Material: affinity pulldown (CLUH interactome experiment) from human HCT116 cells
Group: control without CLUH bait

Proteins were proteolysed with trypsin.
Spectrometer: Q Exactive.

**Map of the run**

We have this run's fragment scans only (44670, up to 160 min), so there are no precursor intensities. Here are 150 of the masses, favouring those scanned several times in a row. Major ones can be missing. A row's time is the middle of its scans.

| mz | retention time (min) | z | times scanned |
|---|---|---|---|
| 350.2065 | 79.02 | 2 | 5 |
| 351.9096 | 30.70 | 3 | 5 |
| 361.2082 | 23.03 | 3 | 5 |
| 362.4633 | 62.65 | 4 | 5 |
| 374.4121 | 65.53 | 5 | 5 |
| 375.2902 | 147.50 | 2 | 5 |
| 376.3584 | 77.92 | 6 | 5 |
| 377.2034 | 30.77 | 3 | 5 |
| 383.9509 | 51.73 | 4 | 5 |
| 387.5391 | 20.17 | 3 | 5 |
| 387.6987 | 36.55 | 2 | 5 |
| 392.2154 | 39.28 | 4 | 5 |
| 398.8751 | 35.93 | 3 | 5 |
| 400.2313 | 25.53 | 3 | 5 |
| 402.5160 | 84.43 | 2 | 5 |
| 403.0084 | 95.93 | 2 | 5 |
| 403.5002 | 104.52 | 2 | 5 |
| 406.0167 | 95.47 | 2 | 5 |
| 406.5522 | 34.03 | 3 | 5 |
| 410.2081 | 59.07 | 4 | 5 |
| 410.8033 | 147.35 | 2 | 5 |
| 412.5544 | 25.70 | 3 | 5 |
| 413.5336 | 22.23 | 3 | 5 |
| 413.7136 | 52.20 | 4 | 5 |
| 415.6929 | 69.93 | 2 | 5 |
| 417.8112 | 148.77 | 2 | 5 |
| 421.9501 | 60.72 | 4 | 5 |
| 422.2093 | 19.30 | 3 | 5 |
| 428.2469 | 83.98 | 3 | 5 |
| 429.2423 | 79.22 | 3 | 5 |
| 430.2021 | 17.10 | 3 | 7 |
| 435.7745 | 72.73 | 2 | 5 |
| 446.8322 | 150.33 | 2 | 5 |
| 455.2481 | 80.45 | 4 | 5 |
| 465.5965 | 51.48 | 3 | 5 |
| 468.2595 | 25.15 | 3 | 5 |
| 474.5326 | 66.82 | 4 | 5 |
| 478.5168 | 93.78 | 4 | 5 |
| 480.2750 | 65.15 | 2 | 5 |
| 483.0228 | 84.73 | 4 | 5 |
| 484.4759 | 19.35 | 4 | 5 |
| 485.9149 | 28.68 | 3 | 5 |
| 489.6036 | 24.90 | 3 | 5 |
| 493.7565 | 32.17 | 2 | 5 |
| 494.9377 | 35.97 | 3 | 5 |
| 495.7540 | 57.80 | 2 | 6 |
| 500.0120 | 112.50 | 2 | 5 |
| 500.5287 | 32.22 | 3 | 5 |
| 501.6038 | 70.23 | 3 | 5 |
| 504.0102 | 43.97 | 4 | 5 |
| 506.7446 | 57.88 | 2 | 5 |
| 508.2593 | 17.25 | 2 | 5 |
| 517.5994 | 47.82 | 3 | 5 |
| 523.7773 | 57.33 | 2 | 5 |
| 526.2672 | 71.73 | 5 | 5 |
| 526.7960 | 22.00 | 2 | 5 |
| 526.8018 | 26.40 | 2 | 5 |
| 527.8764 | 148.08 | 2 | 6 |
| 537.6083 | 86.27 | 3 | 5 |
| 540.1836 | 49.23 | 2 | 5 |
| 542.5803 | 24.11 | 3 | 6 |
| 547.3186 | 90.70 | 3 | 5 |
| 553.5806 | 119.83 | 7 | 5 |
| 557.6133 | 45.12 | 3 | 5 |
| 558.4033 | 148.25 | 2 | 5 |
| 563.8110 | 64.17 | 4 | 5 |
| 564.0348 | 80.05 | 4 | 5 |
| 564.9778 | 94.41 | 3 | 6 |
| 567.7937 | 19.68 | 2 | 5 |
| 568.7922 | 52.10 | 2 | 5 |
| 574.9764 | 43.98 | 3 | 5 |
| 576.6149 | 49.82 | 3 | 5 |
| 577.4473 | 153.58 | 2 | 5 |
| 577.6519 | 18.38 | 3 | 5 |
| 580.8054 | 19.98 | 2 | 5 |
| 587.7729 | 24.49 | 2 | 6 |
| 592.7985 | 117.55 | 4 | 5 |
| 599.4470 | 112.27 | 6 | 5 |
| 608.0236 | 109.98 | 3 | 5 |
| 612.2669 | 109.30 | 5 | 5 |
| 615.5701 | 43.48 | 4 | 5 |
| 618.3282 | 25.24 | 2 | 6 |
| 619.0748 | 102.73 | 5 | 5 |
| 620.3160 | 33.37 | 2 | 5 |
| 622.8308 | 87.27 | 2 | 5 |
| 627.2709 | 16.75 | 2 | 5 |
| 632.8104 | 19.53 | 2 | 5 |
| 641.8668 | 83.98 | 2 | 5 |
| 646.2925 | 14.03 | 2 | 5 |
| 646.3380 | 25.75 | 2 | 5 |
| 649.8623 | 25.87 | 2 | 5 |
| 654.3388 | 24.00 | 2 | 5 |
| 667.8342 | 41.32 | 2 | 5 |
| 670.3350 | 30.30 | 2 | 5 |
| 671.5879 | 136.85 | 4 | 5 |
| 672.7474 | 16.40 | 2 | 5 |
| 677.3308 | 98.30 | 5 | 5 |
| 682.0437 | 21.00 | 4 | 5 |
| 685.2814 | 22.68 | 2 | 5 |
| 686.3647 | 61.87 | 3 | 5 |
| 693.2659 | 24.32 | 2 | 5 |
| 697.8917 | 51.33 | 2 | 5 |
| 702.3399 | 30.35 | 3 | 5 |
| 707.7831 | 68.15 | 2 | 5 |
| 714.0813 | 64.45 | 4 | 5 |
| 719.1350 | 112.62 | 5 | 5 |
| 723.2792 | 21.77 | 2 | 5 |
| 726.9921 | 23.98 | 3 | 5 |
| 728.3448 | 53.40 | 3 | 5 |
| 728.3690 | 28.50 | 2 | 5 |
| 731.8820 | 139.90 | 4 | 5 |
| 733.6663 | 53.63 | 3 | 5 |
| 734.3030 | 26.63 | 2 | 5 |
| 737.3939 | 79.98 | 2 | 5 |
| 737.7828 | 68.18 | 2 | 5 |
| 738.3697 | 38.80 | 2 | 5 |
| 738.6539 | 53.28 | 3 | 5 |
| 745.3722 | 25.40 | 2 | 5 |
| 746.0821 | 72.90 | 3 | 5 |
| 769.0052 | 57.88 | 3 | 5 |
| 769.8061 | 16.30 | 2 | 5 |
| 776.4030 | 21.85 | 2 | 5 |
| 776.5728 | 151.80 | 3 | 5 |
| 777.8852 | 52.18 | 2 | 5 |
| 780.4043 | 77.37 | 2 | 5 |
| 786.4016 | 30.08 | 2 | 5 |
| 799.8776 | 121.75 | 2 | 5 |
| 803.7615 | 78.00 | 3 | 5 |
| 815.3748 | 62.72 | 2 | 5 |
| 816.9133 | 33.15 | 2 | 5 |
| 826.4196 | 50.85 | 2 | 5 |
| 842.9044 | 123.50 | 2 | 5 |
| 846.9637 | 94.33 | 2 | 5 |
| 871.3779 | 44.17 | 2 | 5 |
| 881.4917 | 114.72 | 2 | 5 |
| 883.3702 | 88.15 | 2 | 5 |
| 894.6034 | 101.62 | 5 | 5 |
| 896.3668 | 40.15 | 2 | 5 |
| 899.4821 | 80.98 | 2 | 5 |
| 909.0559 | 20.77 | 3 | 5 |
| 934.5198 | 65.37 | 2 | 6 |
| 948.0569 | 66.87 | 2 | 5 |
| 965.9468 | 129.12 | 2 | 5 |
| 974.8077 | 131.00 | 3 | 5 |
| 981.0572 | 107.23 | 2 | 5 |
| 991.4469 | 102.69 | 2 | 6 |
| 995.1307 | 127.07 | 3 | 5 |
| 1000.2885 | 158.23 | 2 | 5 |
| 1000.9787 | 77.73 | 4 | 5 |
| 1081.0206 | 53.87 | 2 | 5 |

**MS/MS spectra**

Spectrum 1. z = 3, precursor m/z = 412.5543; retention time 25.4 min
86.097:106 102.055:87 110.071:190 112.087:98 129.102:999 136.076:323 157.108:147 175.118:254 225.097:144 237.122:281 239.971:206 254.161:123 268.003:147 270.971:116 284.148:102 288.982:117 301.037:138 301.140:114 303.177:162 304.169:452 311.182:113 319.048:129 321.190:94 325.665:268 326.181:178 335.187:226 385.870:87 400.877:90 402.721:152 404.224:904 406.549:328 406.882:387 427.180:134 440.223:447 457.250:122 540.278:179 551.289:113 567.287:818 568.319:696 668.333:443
Fragment assignments: immonium E (102.055), immonium R-NH3 (112.087), immonium Y (136.076), y1-H2O (157.108), y1 (175.118), b2 (254.161), y4^2+ (284.148), y2 (303.177), b3 (311.182), y5-H2O^2+ (325.665), b6-H2O^2+ (326.181), b6^2+ (335.187), y3 (404.224), parent-H2O^3+ (406.549), parent-NH3^3+ (406.882), b4 (440.223), y9^2+ (540.278), b5-NH3 (551.289), y4 (567.287), b5 (568.319), y5 (668.333)
Matches:
* RPGEKTYTQR (0.99)

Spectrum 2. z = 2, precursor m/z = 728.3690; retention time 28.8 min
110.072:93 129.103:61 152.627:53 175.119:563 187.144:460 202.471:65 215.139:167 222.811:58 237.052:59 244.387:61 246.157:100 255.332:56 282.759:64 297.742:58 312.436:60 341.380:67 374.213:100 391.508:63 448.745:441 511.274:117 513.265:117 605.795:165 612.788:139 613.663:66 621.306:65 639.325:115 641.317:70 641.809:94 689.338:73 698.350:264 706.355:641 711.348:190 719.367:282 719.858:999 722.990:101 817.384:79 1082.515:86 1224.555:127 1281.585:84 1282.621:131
Fragment assignments: immonium H (110.072), y1 (175.119), a2 (187.144), b2 (215.139), y2 (246.157), y3 (374.213), y7^2+ (448.745), y4 (511.274), y8^2+ (513.265), b10^2+ (605.795), y10-NH3^2+ (612.788), y10^2+ (621.306), y5 (639.325), b11^2+ (641.317), parent-H2O^2+ (719.367), parent-NH3^2+ (719.858), b9 (1082.515), y10-NH3 (1224.555)
Matches:
* TLSEETRQHQAR (0.99)

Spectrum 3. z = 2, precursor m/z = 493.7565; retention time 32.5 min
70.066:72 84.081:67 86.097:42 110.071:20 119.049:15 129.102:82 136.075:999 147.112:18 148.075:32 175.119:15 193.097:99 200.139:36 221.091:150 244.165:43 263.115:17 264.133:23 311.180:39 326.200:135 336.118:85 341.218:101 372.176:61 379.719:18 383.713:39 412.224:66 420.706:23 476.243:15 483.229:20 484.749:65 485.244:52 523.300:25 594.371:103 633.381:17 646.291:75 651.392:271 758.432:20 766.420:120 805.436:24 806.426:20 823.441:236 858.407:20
Fragment assignments: immonium P (70.066), immonium K-NH3 (84.081), y1-H2O (129.102), immonium Y (136.075), y1 (147.112), a2 (193.097), b2 (221.091), y2 (244.165), internal-GPR (311.180), y6^2+ (326.200), b3 (336.118), y3 (341.218), b7^2+ (372.176), y7^2+ (383.713), y8^2+ (412.224), b8^2+ (420.706), parent-H2O^2+ (484.749), parent-NH3^2+ (485.244), y5 (594.371), b6 (646.291), y6 (651.392), y7 (766.420), y8-H2O (805.436), y8 (823.441)
Matches:
* YGDGPRPPK (0.99)

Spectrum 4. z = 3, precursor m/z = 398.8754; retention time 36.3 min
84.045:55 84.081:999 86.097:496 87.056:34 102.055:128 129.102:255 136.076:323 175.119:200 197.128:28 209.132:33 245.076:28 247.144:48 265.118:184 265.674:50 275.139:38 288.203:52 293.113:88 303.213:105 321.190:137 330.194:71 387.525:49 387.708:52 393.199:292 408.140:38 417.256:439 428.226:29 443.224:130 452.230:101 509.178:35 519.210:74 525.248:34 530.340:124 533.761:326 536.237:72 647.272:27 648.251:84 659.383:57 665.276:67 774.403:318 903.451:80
Fragment assignments: immonium E-H2O (84.045), immonium K-NH3 (84.081), immonium L/I (86.097), immonium N (87.056), immonium E (102.055), immonium Y (136.076), y1 (175.119), y3^2+ (209.132), internal-ED (245.076), internal-YE-CO (265.118), y4^2+ (265.674), b2-NH3 (275.139), internal-YE (293.113), y2 (303.213), y5-H2O^2+ (321.190), y5^2+ (330.194), y6^2+ (387.708), parent-NH3^3+ (393.199), internal-YED (408.140), y3 (417.256), y7-H2O^2+ (443.224), y7^2+ (452.230), b4-NH3 (519.210), y8-NH3^2+ (525.248), y4 (530.340), y8^2+ (533.761), b4 (536.237), b5-H2O (647.272), b5-NH3 (648.251), y5 (659.383), b5 (665.276), y6 (774.403), y7 (903.451)
Matches:
* KYEDEINKR (0.99)

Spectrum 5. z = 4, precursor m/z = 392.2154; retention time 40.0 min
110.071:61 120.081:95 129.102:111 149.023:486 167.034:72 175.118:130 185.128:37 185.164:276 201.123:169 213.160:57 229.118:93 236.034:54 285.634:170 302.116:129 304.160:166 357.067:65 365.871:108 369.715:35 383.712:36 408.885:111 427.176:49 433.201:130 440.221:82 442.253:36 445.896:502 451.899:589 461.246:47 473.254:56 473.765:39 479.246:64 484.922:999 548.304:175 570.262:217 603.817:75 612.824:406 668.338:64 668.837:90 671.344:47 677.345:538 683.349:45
Fragment assignments: immonium H (110.071), y1 (175.118), a2 (185.164), internal-VE-CO (201.123), b2 (213.160), internal-VE (229.118), y4^2+ (285.634), y2 (304.160), y8^3+ (365.871), y9^3+ (408.885), y3 (433.201), b7^2+ (442.253), y10^3+ (451.899), y11^3+ (484.922), y8^2+ (548.304), y4 (570.262), y9-H2O^2+ (603.817), y9^2+ (612.824), y10-H2O^2+ (668.338), y10-NH3^2+ (668.837), y10^2+ (677.345), y5 (683.349)
Matches:
* IVEEQRKIHEER (0.99)

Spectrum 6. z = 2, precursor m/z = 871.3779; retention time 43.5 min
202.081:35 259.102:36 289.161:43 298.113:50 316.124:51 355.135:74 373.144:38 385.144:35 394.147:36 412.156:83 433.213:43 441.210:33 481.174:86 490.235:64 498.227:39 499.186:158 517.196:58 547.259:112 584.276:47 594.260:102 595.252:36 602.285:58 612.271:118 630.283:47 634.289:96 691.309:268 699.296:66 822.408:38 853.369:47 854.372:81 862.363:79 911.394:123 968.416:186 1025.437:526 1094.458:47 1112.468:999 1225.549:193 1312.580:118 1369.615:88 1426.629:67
Fragment assignments: b3 (202.081), b4 (259.102), y3 (289.161), b5-H2O (298.113), b5 (316.124), b6-H2O (355.135), b6 (373.144), b7-H2O (412.156), y5 (433.213), y6 (490.235), b8-H2O (499.186), b8 (517.196), y7 (547.259), a9 (602.285), b9-H2O (612.271), b9 (630.283), y8 (634.289), y9 (691.309), y10 (854.372), parent-H2O^2+ (862.363), y11 (911.394), y12 (968.416), y13 (1025.437), y14-H2O (1094.458), y14 (1112.468), y15 (1225.549), y16 (1312.580), y17 (1369.615), y18 (1426.629)
Matches:
* GGSGGGGSISGGGYGSGGGSGGR (0.99)

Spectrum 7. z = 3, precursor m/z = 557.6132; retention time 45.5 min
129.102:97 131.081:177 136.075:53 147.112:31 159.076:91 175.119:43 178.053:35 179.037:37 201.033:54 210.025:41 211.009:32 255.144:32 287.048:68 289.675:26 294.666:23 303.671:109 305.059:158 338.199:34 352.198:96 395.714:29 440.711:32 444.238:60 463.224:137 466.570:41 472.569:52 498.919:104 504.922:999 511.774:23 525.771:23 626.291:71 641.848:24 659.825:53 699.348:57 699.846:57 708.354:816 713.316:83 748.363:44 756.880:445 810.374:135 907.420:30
Fragment assignments: a2 (131.081), immonium Y (136.075), b2 (159.076), y1 (175.119), y5 (463.224), y14^3+ (472.569), y15^3+ (504.922), y6 (626.291), y13^2+ (659.825), y14-H2O^2+ (699.348), y14-NH3^2+ (699.846), y14^2+ (708.354), y7 (713.316), y15-NH3^2+ (748.363), y15^2+ (756.880), y8 (810.374), y9 (907.420)
Matches:
* SAPPTRGPPPSYGGSSR (0.99)

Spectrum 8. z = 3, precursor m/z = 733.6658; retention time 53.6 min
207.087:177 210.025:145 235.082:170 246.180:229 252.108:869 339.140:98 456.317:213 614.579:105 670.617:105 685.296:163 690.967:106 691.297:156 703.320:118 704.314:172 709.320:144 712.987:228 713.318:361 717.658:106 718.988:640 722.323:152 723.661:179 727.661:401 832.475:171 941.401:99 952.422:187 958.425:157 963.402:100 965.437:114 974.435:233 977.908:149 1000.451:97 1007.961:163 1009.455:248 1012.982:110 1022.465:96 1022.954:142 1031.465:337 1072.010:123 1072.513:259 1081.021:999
Fragment assignments: b2-NH3 (235.082), y2 (246.180), b2 (252.108), b3 (339.140), y4 (456.317), parent-H2O^3+ (727.661), y8 (832.475), y17-H2O^2+ (965.437), y17^2+ (974.435), y18-H2O^2+ (1022.465), y18-NH3^2+ (1022.954), y18^2+ (1031.465)
Matches:
* HNSYTC[Carbamidomethyl]EATHKTSTSPIVK with a calcium ion in place of two protons (+37.947 Da); the site is not settled (0.40)

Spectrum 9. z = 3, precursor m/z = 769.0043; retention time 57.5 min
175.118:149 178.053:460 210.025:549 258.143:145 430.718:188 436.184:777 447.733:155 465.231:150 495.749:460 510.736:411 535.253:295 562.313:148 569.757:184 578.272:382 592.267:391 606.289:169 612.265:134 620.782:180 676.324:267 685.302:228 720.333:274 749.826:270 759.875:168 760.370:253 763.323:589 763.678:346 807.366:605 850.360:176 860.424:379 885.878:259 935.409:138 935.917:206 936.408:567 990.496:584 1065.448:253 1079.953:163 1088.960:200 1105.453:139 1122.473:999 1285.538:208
Fragment assignments: y2-H2O (258.143), b7^2+ (430.718), y3 (436.184), b8^2+ (510.736), y4 (535.253), b4 (562.313), b9^2+ (592.267), y5 (606.289), b10-NH3^2+ (612.265), b10^2+ (620.782), b11^2+ (685.302), y6 (720.333), b12^2+ (749.826), parent-NH3^3+ (763.323), y7 (807.366), b14^2+ (850.360), b7 (860.424), b15^2+ (885.878), b16^2+ (935.409), b16^2+ M+1 (935.917), y8 (936.408), y9 (1065.448), b18^2+ (1079.953), y18^2+ (1088.960), y10-NH3 (1105.453), y10 (1122.473), y11 (1285.538)
Matches:
* KYRNPSNC[Carbamidomethyl]YGEESNAVC[Carbamidomethyl]EK (0.99)

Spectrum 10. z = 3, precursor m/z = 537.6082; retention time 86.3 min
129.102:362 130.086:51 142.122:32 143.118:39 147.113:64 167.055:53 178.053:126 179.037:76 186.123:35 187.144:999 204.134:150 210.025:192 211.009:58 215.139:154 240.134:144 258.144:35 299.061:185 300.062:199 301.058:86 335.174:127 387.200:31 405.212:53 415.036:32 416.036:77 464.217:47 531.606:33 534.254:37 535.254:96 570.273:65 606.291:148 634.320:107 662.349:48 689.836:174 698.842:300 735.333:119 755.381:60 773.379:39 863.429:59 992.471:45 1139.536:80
Fragment assignments: y1-H2O (129.102), y1-NH3 (130.086), y1 (147.113), y2-H2O (186.123), a2 (187.144), y2 (204.134), b2 (215.139), internal-EK-H2O (240.134), internal-EK (258.144), y3 (335.174), internal-EKF-H2O (387.200), internal-EKF (405.212), y4 (464.217), parent-H2O^3+ (531.606), internal-EKFE (534.254), y5 (535.254), y10^2+ (570.273), y6 (606.291), y11^2+ (634.320), y12-H2O^2+ (689.836), y12^2+ (698.842), y7 (735.333), y13^2+ (755.381), y8 (863.429), y9 (992.471), y10 (1139.536)
Matches:
* TIEKFEKEAAEMGK (0.99)

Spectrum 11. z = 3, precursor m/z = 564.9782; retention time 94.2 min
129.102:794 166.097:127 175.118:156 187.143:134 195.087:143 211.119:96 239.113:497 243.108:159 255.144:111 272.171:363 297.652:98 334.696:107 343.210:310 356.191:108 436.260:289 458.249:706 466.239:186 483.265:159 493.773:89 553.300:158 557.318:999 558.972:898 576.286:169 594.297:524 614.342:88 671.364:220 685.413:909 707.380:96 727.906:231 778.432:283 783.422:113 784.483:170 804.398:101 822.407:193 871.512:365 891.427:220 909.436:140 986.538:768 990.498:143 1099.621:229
Fragment assignments: y1 (175.118), a2 (211.119), b2 (239.113), internal-NQ (243.108), y2-NH3 (255.144), y2 (272.171), b5^2+ (297.652), y5-NH3^2+ (334.696), y5^2+ (343.210), internal-LNQ (356.191), y7^2+ (436.260), y3 (458.249), b4 (466.239), y8^2+ (493.773), y4 (557.318), parent-H2O^3+ (558.972), b5-H2O (576.286), b5 (594.297), y10^2+ (614.342), y11^2+ (671.364), y5 (685.413), b6 (707.380), y12^2+ (727.906), y13^2+ (778.432), y6 (784.483), b7-H2O (804.398), b7 (822.407), y7 (871.512), b8-H2O (891.427), b8 (909.436), y8 (986.538), b9-H2O (990.498), y9 (1099.621)
Matches:
* HTLNQIDSVKVWPR (0.99)

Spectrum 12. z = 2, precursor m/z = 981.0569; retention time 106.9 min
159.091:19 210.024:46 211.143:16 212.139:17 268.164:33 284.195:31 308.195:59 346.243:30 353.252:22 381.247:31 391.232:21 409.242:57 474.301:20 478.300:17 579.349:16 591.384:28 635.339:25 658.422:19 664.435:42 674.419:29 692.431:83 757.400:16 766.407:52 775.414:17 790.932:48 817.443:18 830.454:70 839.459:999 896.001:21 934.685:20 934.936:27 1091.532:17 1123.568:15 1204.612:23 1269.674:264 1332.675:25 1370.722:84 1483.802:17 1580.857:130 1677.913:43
Fragment assignments: internal-LP (211.143), internal-GLP (268.164), b3 (284.195), internal-LPP (308.195), y3 (346.243), a4 (353.252), b4 (381.247), internal-PPLT (409.242), y4 (474.301), b5 (478.300), b6 (591.384), y11^2+ (635.339), y6 (658.422), a7 (664.435), b7-H2O (674.419), b7 (692.431), y14^2+ (790.932), y15-H2O^2+ (830.454), y15^2+ (839.459), y16^2+ (896.001), y11 (1269.674), y12 (1370.722), y13 (1483.802), y14 (1580.857), y15 (1677.913)
Matches:
* LGLPPLTPEQQEALQKAK (0.99)

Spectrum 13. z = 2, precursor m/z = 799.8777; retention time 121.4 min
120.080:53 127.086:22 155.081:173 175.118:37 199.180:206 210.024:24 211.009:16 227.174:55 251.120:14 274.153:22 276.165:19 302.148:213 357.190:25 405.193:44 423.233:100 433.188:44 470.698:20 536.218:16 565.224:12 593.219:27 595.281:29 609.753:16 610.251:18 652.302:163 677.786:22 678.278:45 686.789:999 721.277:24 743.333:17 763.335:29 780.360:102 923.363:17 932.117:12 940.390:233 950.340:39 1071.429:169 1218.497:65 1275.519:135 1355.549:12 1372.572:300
Fragment assignments: immonium F (120.080), internal-PG-CO (127.086), internal-PG (155.081), y1 (175.118), a2 (199.180), b2 (227.174), y2 (276.165), internal-PGF (302.148), y3 (423.233), internal-PGFM (433.188), y8^2+ (470.698), y9^2+ (536.218), internal-PGFMC[Carbamidomethyl] (593.219), y5 (595.281), y10^2+ (609.753), y10^2+ M+1 (610.251), y6 (652.302), y12-H2O^2+ (677.786), y12-NH3^2+ (678.278), y12^2+ (686.789), internal-PGFMC[Carbamidomethyl]Q (721.277), y13^2+ (743.333), y7-NH3 (763.335), y7 (780.360), y8-NH3 (923.363), y8 (940.390), y9 (1071.429), y10 (1218.497), y11 (1275.519), y12-NH3 (1355.549), y12 (1372.572)
Matches:
* IIPGFMC[Carbamidomethyl]QGGDFTR (0.99)

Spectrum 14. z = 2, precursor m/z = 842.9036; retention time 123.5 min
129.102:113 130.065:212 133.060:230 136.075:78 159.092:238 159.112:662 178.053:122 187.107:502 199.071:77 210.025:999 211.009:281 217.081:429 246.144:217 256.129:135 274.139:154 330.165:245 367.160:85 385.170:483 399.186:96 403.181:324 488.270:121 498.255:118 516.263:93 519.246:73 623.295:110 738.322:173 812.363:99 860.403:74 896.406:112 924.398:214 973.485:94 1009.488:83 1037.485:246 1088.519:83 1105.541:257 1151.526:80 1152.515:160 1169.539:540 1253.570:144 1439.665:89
Fragment assignments: y1 (133.060), immonium W (159.092), a2 (159.112), b2 (187.107), internal-SE-H2O (199.071), internal-SE (217.081), y2 (246.144), b3-H2O (256.129), b3 (274.139), internal-SEL (330.165), b4-H2O (385.170), b4 (403.181), a5 (488.270), b5-H2O (498.255), b5 (516.263), internal-PIM[Oxidation]HQ (623.295), internal-PIM[Oxidation]HQD (738.322), y6 (812.363), y9-CH4SO (1105.541), y9-H2O (1151.526), y9-NH3 (1152.515), y9 (1169.539), b11 (1253.570), b12 (1439.665)
Matches:
* SVSELPIM[Oxidation]HQDWLN (0.95)

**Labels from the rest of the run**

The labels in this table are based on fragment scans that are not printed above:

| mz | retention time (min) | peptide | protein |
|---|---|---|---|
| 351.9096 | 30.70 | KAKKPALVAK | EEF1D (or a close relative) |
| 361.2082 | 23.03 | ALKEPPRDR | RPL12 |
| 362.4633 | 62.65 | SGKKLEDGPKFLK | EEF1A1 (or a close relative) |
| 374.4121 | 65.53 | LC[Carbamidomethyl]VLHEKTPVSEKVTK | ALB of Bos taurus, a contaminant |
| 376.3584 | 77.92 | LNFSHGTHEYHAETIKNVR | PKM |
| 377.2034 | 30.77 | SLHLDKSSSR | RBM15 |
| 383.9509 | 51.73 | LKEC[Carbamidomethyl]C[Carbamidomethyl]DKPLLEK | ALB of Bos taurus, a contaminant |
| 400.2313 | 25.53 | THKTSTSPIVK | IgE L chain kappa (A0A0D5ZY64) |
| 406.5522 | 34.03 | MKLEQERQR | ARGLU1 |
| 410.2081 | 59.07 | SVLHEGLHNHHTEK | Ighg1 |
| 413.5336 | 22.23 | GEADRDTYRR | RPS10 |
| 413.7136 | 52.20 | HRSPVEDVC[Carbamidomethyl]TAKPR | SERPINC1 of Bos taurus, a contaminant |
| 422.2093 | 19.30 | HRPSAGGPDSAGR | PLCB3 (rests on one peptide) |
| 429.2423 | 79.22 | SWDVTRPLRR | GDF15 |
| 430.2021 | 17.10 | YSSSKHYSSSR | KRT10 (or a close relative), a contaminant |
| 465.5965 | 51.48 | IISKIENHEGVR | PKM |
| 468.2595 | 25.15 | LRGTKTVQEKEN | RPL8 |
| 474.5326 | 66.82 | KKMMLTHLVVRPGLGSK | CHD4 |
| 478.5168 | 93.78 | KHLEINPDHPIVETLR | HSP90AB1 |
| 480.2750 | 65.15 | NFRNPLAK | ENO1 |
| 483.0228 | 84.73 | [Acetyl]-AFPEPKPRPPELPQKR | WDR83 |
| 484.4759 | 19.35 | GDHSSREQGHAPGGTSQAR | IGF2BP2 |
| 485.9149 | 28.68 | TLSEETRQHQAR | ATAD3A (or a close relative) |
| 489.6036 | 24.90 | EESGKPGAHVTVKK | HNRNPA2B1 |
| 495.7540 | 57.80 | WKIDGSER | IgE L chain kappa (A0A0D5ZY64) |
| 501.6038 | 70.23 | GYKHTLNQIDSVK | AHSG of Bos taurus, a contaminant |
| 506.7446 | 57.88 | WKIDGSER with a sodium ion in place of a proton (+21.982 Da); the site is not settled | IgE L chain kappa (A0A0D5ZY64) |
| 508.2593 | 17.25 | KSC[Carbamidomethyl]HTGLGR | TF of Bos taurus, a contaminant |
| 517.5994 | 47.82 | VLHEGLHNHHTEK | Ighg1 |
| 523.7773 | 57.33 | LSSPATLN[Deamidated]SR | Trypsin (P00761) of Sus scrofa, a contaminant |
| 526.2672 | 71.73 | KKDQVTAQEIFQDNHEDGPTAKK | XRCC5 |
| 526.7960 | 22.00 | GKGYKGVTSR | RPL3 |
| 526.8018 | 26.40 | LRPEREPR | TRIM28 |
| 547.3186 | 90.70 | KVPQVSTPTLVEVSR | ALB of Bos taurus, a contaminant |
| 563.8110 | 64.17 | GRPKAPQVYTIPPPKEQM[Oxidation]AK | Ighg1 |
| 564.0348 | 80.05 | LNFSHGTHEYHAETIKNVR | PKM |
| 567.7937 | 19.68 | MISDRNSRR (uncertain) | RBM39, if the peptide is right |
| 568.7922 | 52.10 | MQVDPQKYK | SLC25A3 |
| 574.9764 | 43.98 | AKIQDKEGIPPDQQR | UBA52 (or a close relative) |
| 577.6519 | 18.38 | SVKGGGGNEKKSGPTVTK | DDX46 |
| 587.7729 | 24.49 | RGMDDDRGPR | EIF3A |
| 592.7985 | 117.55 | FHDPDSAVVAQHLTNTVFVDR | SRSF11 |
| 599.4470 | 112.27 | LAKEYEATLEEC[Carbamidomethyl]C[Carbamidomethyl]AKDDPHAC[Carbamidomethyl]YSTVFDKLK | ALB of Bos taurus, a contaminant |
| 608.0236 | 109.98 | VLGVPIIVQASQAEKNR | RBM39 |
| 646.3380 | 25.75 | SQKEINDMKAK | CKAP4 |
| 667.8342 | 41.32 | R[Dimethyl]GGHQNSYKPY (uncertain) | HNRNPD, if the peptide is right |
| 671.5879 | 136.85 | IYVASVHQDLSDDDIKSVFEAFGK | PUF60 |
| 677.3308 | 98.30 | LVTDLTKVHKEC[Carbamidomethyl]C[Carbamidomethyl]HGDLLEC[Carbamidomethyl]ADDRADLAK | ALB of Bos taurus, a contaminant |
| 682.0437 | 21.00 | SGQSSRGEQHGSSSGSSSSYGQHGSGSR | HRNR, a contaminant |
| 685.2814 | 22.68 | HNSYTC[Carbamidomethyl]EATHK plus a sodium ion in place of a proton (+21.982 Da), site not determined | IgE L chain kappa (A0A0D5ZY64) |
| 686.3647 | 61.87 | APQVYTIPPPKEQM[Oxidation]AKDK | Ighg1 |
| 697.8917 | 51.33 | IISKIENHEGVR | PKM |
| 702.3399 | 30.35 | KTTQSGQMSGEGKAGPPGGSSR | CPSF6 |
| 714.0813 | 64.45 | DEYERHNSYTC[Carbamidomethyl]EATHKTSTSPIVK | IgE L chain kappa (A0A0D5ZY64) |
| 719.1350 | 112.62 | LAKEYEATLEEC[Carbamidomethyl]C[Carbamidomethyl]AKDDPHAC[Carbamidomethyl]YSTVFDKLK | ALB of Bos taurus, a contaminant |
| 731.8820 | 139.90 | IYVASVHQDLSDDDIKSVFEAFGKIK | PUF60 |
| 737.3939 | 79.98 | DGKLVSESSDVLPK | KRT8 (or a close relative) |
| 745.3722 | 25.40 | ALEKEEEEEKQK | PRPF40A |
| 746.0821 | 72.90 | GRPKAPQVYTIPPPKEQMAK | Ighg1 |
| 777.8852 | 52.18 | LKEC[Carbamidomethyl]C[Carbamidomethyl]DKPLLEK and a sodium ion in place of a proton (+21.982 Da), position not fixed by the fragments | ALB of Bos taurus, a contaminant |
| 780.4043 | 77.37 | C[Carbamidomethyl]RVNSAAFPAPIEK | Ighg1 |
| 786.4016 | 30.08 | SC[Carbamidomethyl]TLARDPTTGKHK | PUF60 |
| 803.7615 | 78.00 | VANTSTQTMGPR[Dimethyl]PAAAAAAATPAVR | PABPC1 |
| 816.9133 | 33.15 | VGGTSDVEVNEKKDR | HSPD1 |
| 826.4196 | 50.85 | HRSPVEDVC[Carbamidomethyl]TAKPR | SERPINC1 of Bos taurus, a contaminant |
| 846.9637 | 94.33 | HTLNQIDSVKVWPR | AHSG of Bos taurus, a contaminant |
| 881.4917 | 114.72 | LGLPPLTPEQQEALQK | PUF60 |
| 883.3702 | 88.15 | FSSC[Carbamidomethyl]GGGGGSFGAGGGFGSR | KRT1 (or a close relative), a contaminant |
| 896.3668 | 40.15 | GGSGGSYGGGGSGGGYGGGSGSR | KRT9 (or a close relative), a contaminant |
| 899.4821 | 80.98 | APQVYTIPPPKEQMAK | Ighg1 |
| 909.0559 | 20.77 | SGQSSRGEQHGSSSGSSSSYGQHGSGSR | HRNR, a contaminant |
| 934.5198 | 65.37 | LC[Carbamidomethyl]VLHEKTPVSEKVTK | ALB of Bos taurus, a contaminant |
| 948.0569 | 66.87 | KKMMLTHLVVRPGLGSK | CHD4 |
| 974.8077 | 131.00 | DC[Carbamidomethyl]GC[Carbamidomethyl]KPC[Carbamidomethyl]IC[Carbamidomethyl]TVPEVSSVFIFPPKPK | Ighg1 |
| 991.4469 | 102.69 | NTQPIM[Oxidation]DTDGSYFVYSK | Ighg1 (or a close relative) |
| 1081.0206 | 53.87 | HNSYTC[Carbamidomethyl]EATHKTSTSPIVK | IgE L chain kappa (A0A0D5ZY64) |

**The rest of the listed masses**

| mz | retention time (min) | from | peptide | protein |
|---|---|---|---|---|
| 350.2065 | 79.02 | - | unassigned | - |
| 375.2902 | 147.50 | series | probably a PEG-type polymer or detergent, one of a series with steps of C2H4O | - |
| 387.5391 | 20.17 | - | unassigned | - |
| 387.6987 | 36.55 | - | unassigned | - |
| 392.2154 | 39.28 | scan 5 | IVEEQRKIHEER | ARGLU1 |
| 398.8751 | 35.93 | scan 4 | KYEDEINKR | KRT1 (or a close relative), a contaminant |
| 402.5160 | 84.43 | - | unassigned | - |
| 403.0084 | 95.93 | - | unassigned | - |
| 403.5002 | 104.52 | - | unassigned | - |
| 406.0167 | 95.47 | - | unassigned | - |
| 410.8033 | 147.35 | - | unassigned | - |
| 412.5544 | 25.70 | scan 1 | RPGEKTYTQR | SFPQ |
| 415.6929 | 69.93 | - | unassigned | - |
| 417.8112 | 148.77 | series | probably a PEG-type polymer or detergent, one of a series with steps of C2H4O | - |
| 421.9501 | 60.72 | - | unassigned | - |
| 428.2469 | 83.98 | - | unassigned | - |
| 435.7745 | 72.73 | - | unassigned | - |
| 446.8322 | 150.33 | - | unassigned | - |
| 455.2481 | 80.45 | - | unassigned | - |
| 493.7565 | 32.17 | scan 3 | YGDGPRPPK | DHX9 |
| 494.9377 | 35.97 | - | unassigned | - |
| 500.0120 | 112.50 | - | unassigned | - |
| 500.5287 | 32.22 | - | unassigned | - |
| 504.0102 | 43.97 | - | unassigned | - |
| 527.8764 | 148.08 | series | probably a PEG-type polymer or detergent, one of a series with steps of C2H4O | - |
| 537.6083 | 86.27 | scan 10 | TIEKFEKEAAEMGK | EEF1A1 (or a close relative) |
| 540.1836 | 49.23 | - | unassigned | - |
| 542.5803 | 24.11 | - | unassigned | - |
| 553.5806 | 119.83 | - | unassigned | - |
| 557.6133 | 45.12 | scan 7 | SAPPTRGPPPSYGGSSR | RBMX (or a close relative) |
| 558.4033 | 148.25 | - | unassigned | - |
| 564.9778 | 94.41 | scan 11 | HTLNQIDSVKVWPR | AHSG of Bos taurus, a contaminant |
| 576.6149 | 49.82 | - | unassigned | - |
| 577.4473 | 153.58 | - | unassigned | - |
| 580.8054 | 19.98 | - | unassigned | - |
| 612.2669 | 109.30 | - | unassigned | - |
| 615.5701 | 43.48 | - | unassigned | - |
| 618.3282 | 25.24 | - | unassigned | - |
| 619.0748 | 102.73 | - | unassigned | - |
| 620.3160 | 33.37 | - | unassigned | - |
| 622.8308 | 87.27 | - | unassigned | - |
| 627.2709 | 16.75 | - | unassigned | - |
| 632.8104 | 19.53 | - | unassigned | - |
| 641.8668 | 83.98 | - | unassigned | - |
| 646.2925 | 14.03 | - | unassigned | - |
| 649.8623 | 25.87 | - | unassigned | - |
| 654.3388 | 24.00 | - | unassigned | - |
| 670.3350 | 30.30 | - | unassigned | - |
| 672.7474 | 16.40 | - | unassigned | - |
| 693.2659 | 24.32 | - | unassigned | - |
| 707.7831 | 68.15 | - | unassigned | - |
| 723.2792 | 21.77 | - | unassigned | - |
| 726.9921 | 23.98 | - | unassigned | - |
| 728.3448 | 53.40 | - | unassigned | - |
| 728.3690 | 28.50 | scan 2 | TLSEETRQHQAR | ATAD3A (or a close relative) |
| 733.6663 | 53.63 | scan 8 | HNSYTC[Carbamidomethyl]EATHKTSTSPIVK plus a calcium ion in place of two protons (+37.947 Da), site not determined (only a guess) | IgE L chain kappa (A0A0D5ZY64), if the peptide is right |
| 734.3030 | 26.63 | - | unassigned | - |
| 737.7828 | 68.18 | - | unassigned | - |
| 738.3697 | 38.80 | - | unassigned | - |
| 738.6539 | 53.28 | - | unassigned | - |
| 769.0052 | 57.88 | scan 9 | KYRNPSNC[Carbamidomethyl]YGEESNAVC[Carbamidomethyl]EK | A2M of Bos taurus, a contaminant |
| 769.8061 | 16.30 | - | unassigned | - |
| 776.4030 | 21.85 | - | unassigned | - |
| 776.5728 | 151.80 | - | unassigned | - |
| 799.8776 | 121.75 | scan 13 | IIPGFMC[Carbamidomethyl]QGGDFTR | PPIA (or a close relative) |
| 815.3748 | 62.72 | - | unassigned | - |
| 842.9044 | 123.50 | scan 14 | SVSELPIM[Oxidation]HQDWLN | Ighg1 |
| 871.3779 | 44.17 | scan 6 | GGSGGGGSISGGGYGSGGGSGGR | KRT2 (or a close relative), a contaminant |
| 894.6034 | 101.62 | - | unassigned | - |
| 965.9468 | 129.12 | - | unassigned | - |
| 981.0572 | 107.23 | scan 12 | LGLPPLTPEQQEALQKAK | PUF60 |
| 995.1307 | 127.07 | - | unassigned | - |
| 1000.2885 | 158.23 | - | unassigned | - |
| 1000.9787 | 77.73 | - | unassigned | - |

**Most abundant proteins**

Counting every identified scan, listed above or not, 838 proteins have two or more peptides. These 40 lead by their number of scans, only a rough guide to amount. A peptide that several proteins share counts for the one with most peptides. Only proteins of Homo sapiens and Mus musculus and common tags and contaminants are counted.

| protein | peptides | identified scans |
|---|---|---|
| Ig gamma-1 chain C region secreted form (Ighg1, P01868, Mus musculus) | 72 | 1395 |
| Albumin (ALB, P02769, Bos taurus), a common contaminant | 126 | 818 |
| IgE L chain kappa (A0A0D5ZY64, Mus musculus) | 53 | 429 |
| Poly(U)-binding-splicing factor PUF60 (PUF60, Q9UHX1) | 64 | 379 |
| Alpha-2-HS-glycoprotein (AHSG, P12763, Bos taurus), a common contaminant | 38 | 337 |
| X-ray repair cross-complementing protein 6 (XRCC6, P12956) | 57 | 176 |
| Actin, cytoplasmic 2 (ACTG1, P63261) | 41 | 167 |
| Serotransferrin (TF, Q29443, Bos taurus), a common contaminant | 60 | 163 |
| Keratin, type II cytoskeletal 1 (KRT1, P04264), a common contaminant | 60 | 158 |
| Arginine and glutamate-rich protein 1 (ARGLU1, Q9NWB6) | 38 | 157 |
| Probable ATP-dependent RNA helicase DDX46 (DDX46, Q7L014) | 58 | 149 |
| Heterogeneous nuclear ribonucleoproteins A2/B1 (HNRNPA2B1, P22626) | 30 | 149 |
| Serine/arginine-rich splicing factor 11 (SRSF11, Q05519) | 29 | 141 |
| Serine/arginine repetitive matrix protein 2 (SRRM2, Q9UQ35) | 60 | 137 |
| X-ray repair cross-complementing protein 5 (XRCC5, P13010) | 42 | 128 |
| Heat shock protein HSP 90-beta (HSP90AB1, P08238) | 37 | 115 |
| 60 kDa heat shock protein, mitochondrial (HSPD1, P10809) | 39 | 113 |
| Keratin, type I cytoskeletal 10 (KRT10, P13645), a common contaminant | 42 | 111 |
| Keratin, type I cytoskeletal 9 (KRT9, P35527), a common contaminant | 43 | 110 |
| Heat shock cognate 71 kDa protein (HSPA8, P11142) | 38 | 109 |
| Ezrin (EZR, P15311) | 41 | 108 |
| Keratin, type II cytoskeletal 2 epidermal (KRT2, P35908), a common contaminant | 45 | 105 |
| E3 ubiquitin-protein ligase RBBP6 (RBBP6, Q7Z6E9) | 42 | 96 |
| Elongation factor 1-alpha 1 (EEF1A1, P68104) (or a close relative) | 27 | 94 |
| Pyruvate kinase PKM (PKM, P14618) | 26 | 90 |
| Elongation factor 2 (EEF2, P13639) | 36 | 87 |
| Alpha-enolase (ENO1, P06733) | 33 | 87 |
| Trypsin (P00761, Sus scrofa), a common contaminant | 18 | 87 |
| Keratin, type II cytoskeletal 8 (KRT8, P05787) | 37 | 84 |
| Heterogeneous nuclear ribonucleoprotein A1 (HNRNPA1, P09651) | 23 | 84 |
| ADP-ribosylation factor-like protein 6-interacting protein 4 (ARL6IP4, Q66PJ3) | 21 | 84 |
| Growth/differentiation factor 15 (GDF15, Q99988) | 22 | 78 |
| Tubulin beta-4B chain (TUBB4B, P68371) | 24 | 75 |
| Heterogeneous nuclear ribonucleoprotein U (HNRNPU, Q00839) | 27 | 74 |
| Polyadenylate-binding protein 1 (PABPC1, P11940) | 29 | 73 |
| Ubiquitin-ribosomal protein eL40 fusion protein (UBA52, P62987) | 8 | 72 |
| Heterogeneous nuclear ribonucleoprotein M (HNRNPM, P52272) | 32 | 70 |
| Probable ATP-dependent RNA helicase DDX5 (DDX5, P17844) | 38 | 69 |
| Endoplasmic reticulum chaperone BiP (HSPA5, P11021) | 31 | 68 |
| Pre-mRNA-processing factor 40 homolog A (PRPF40A, O75400) | 26 | 66 |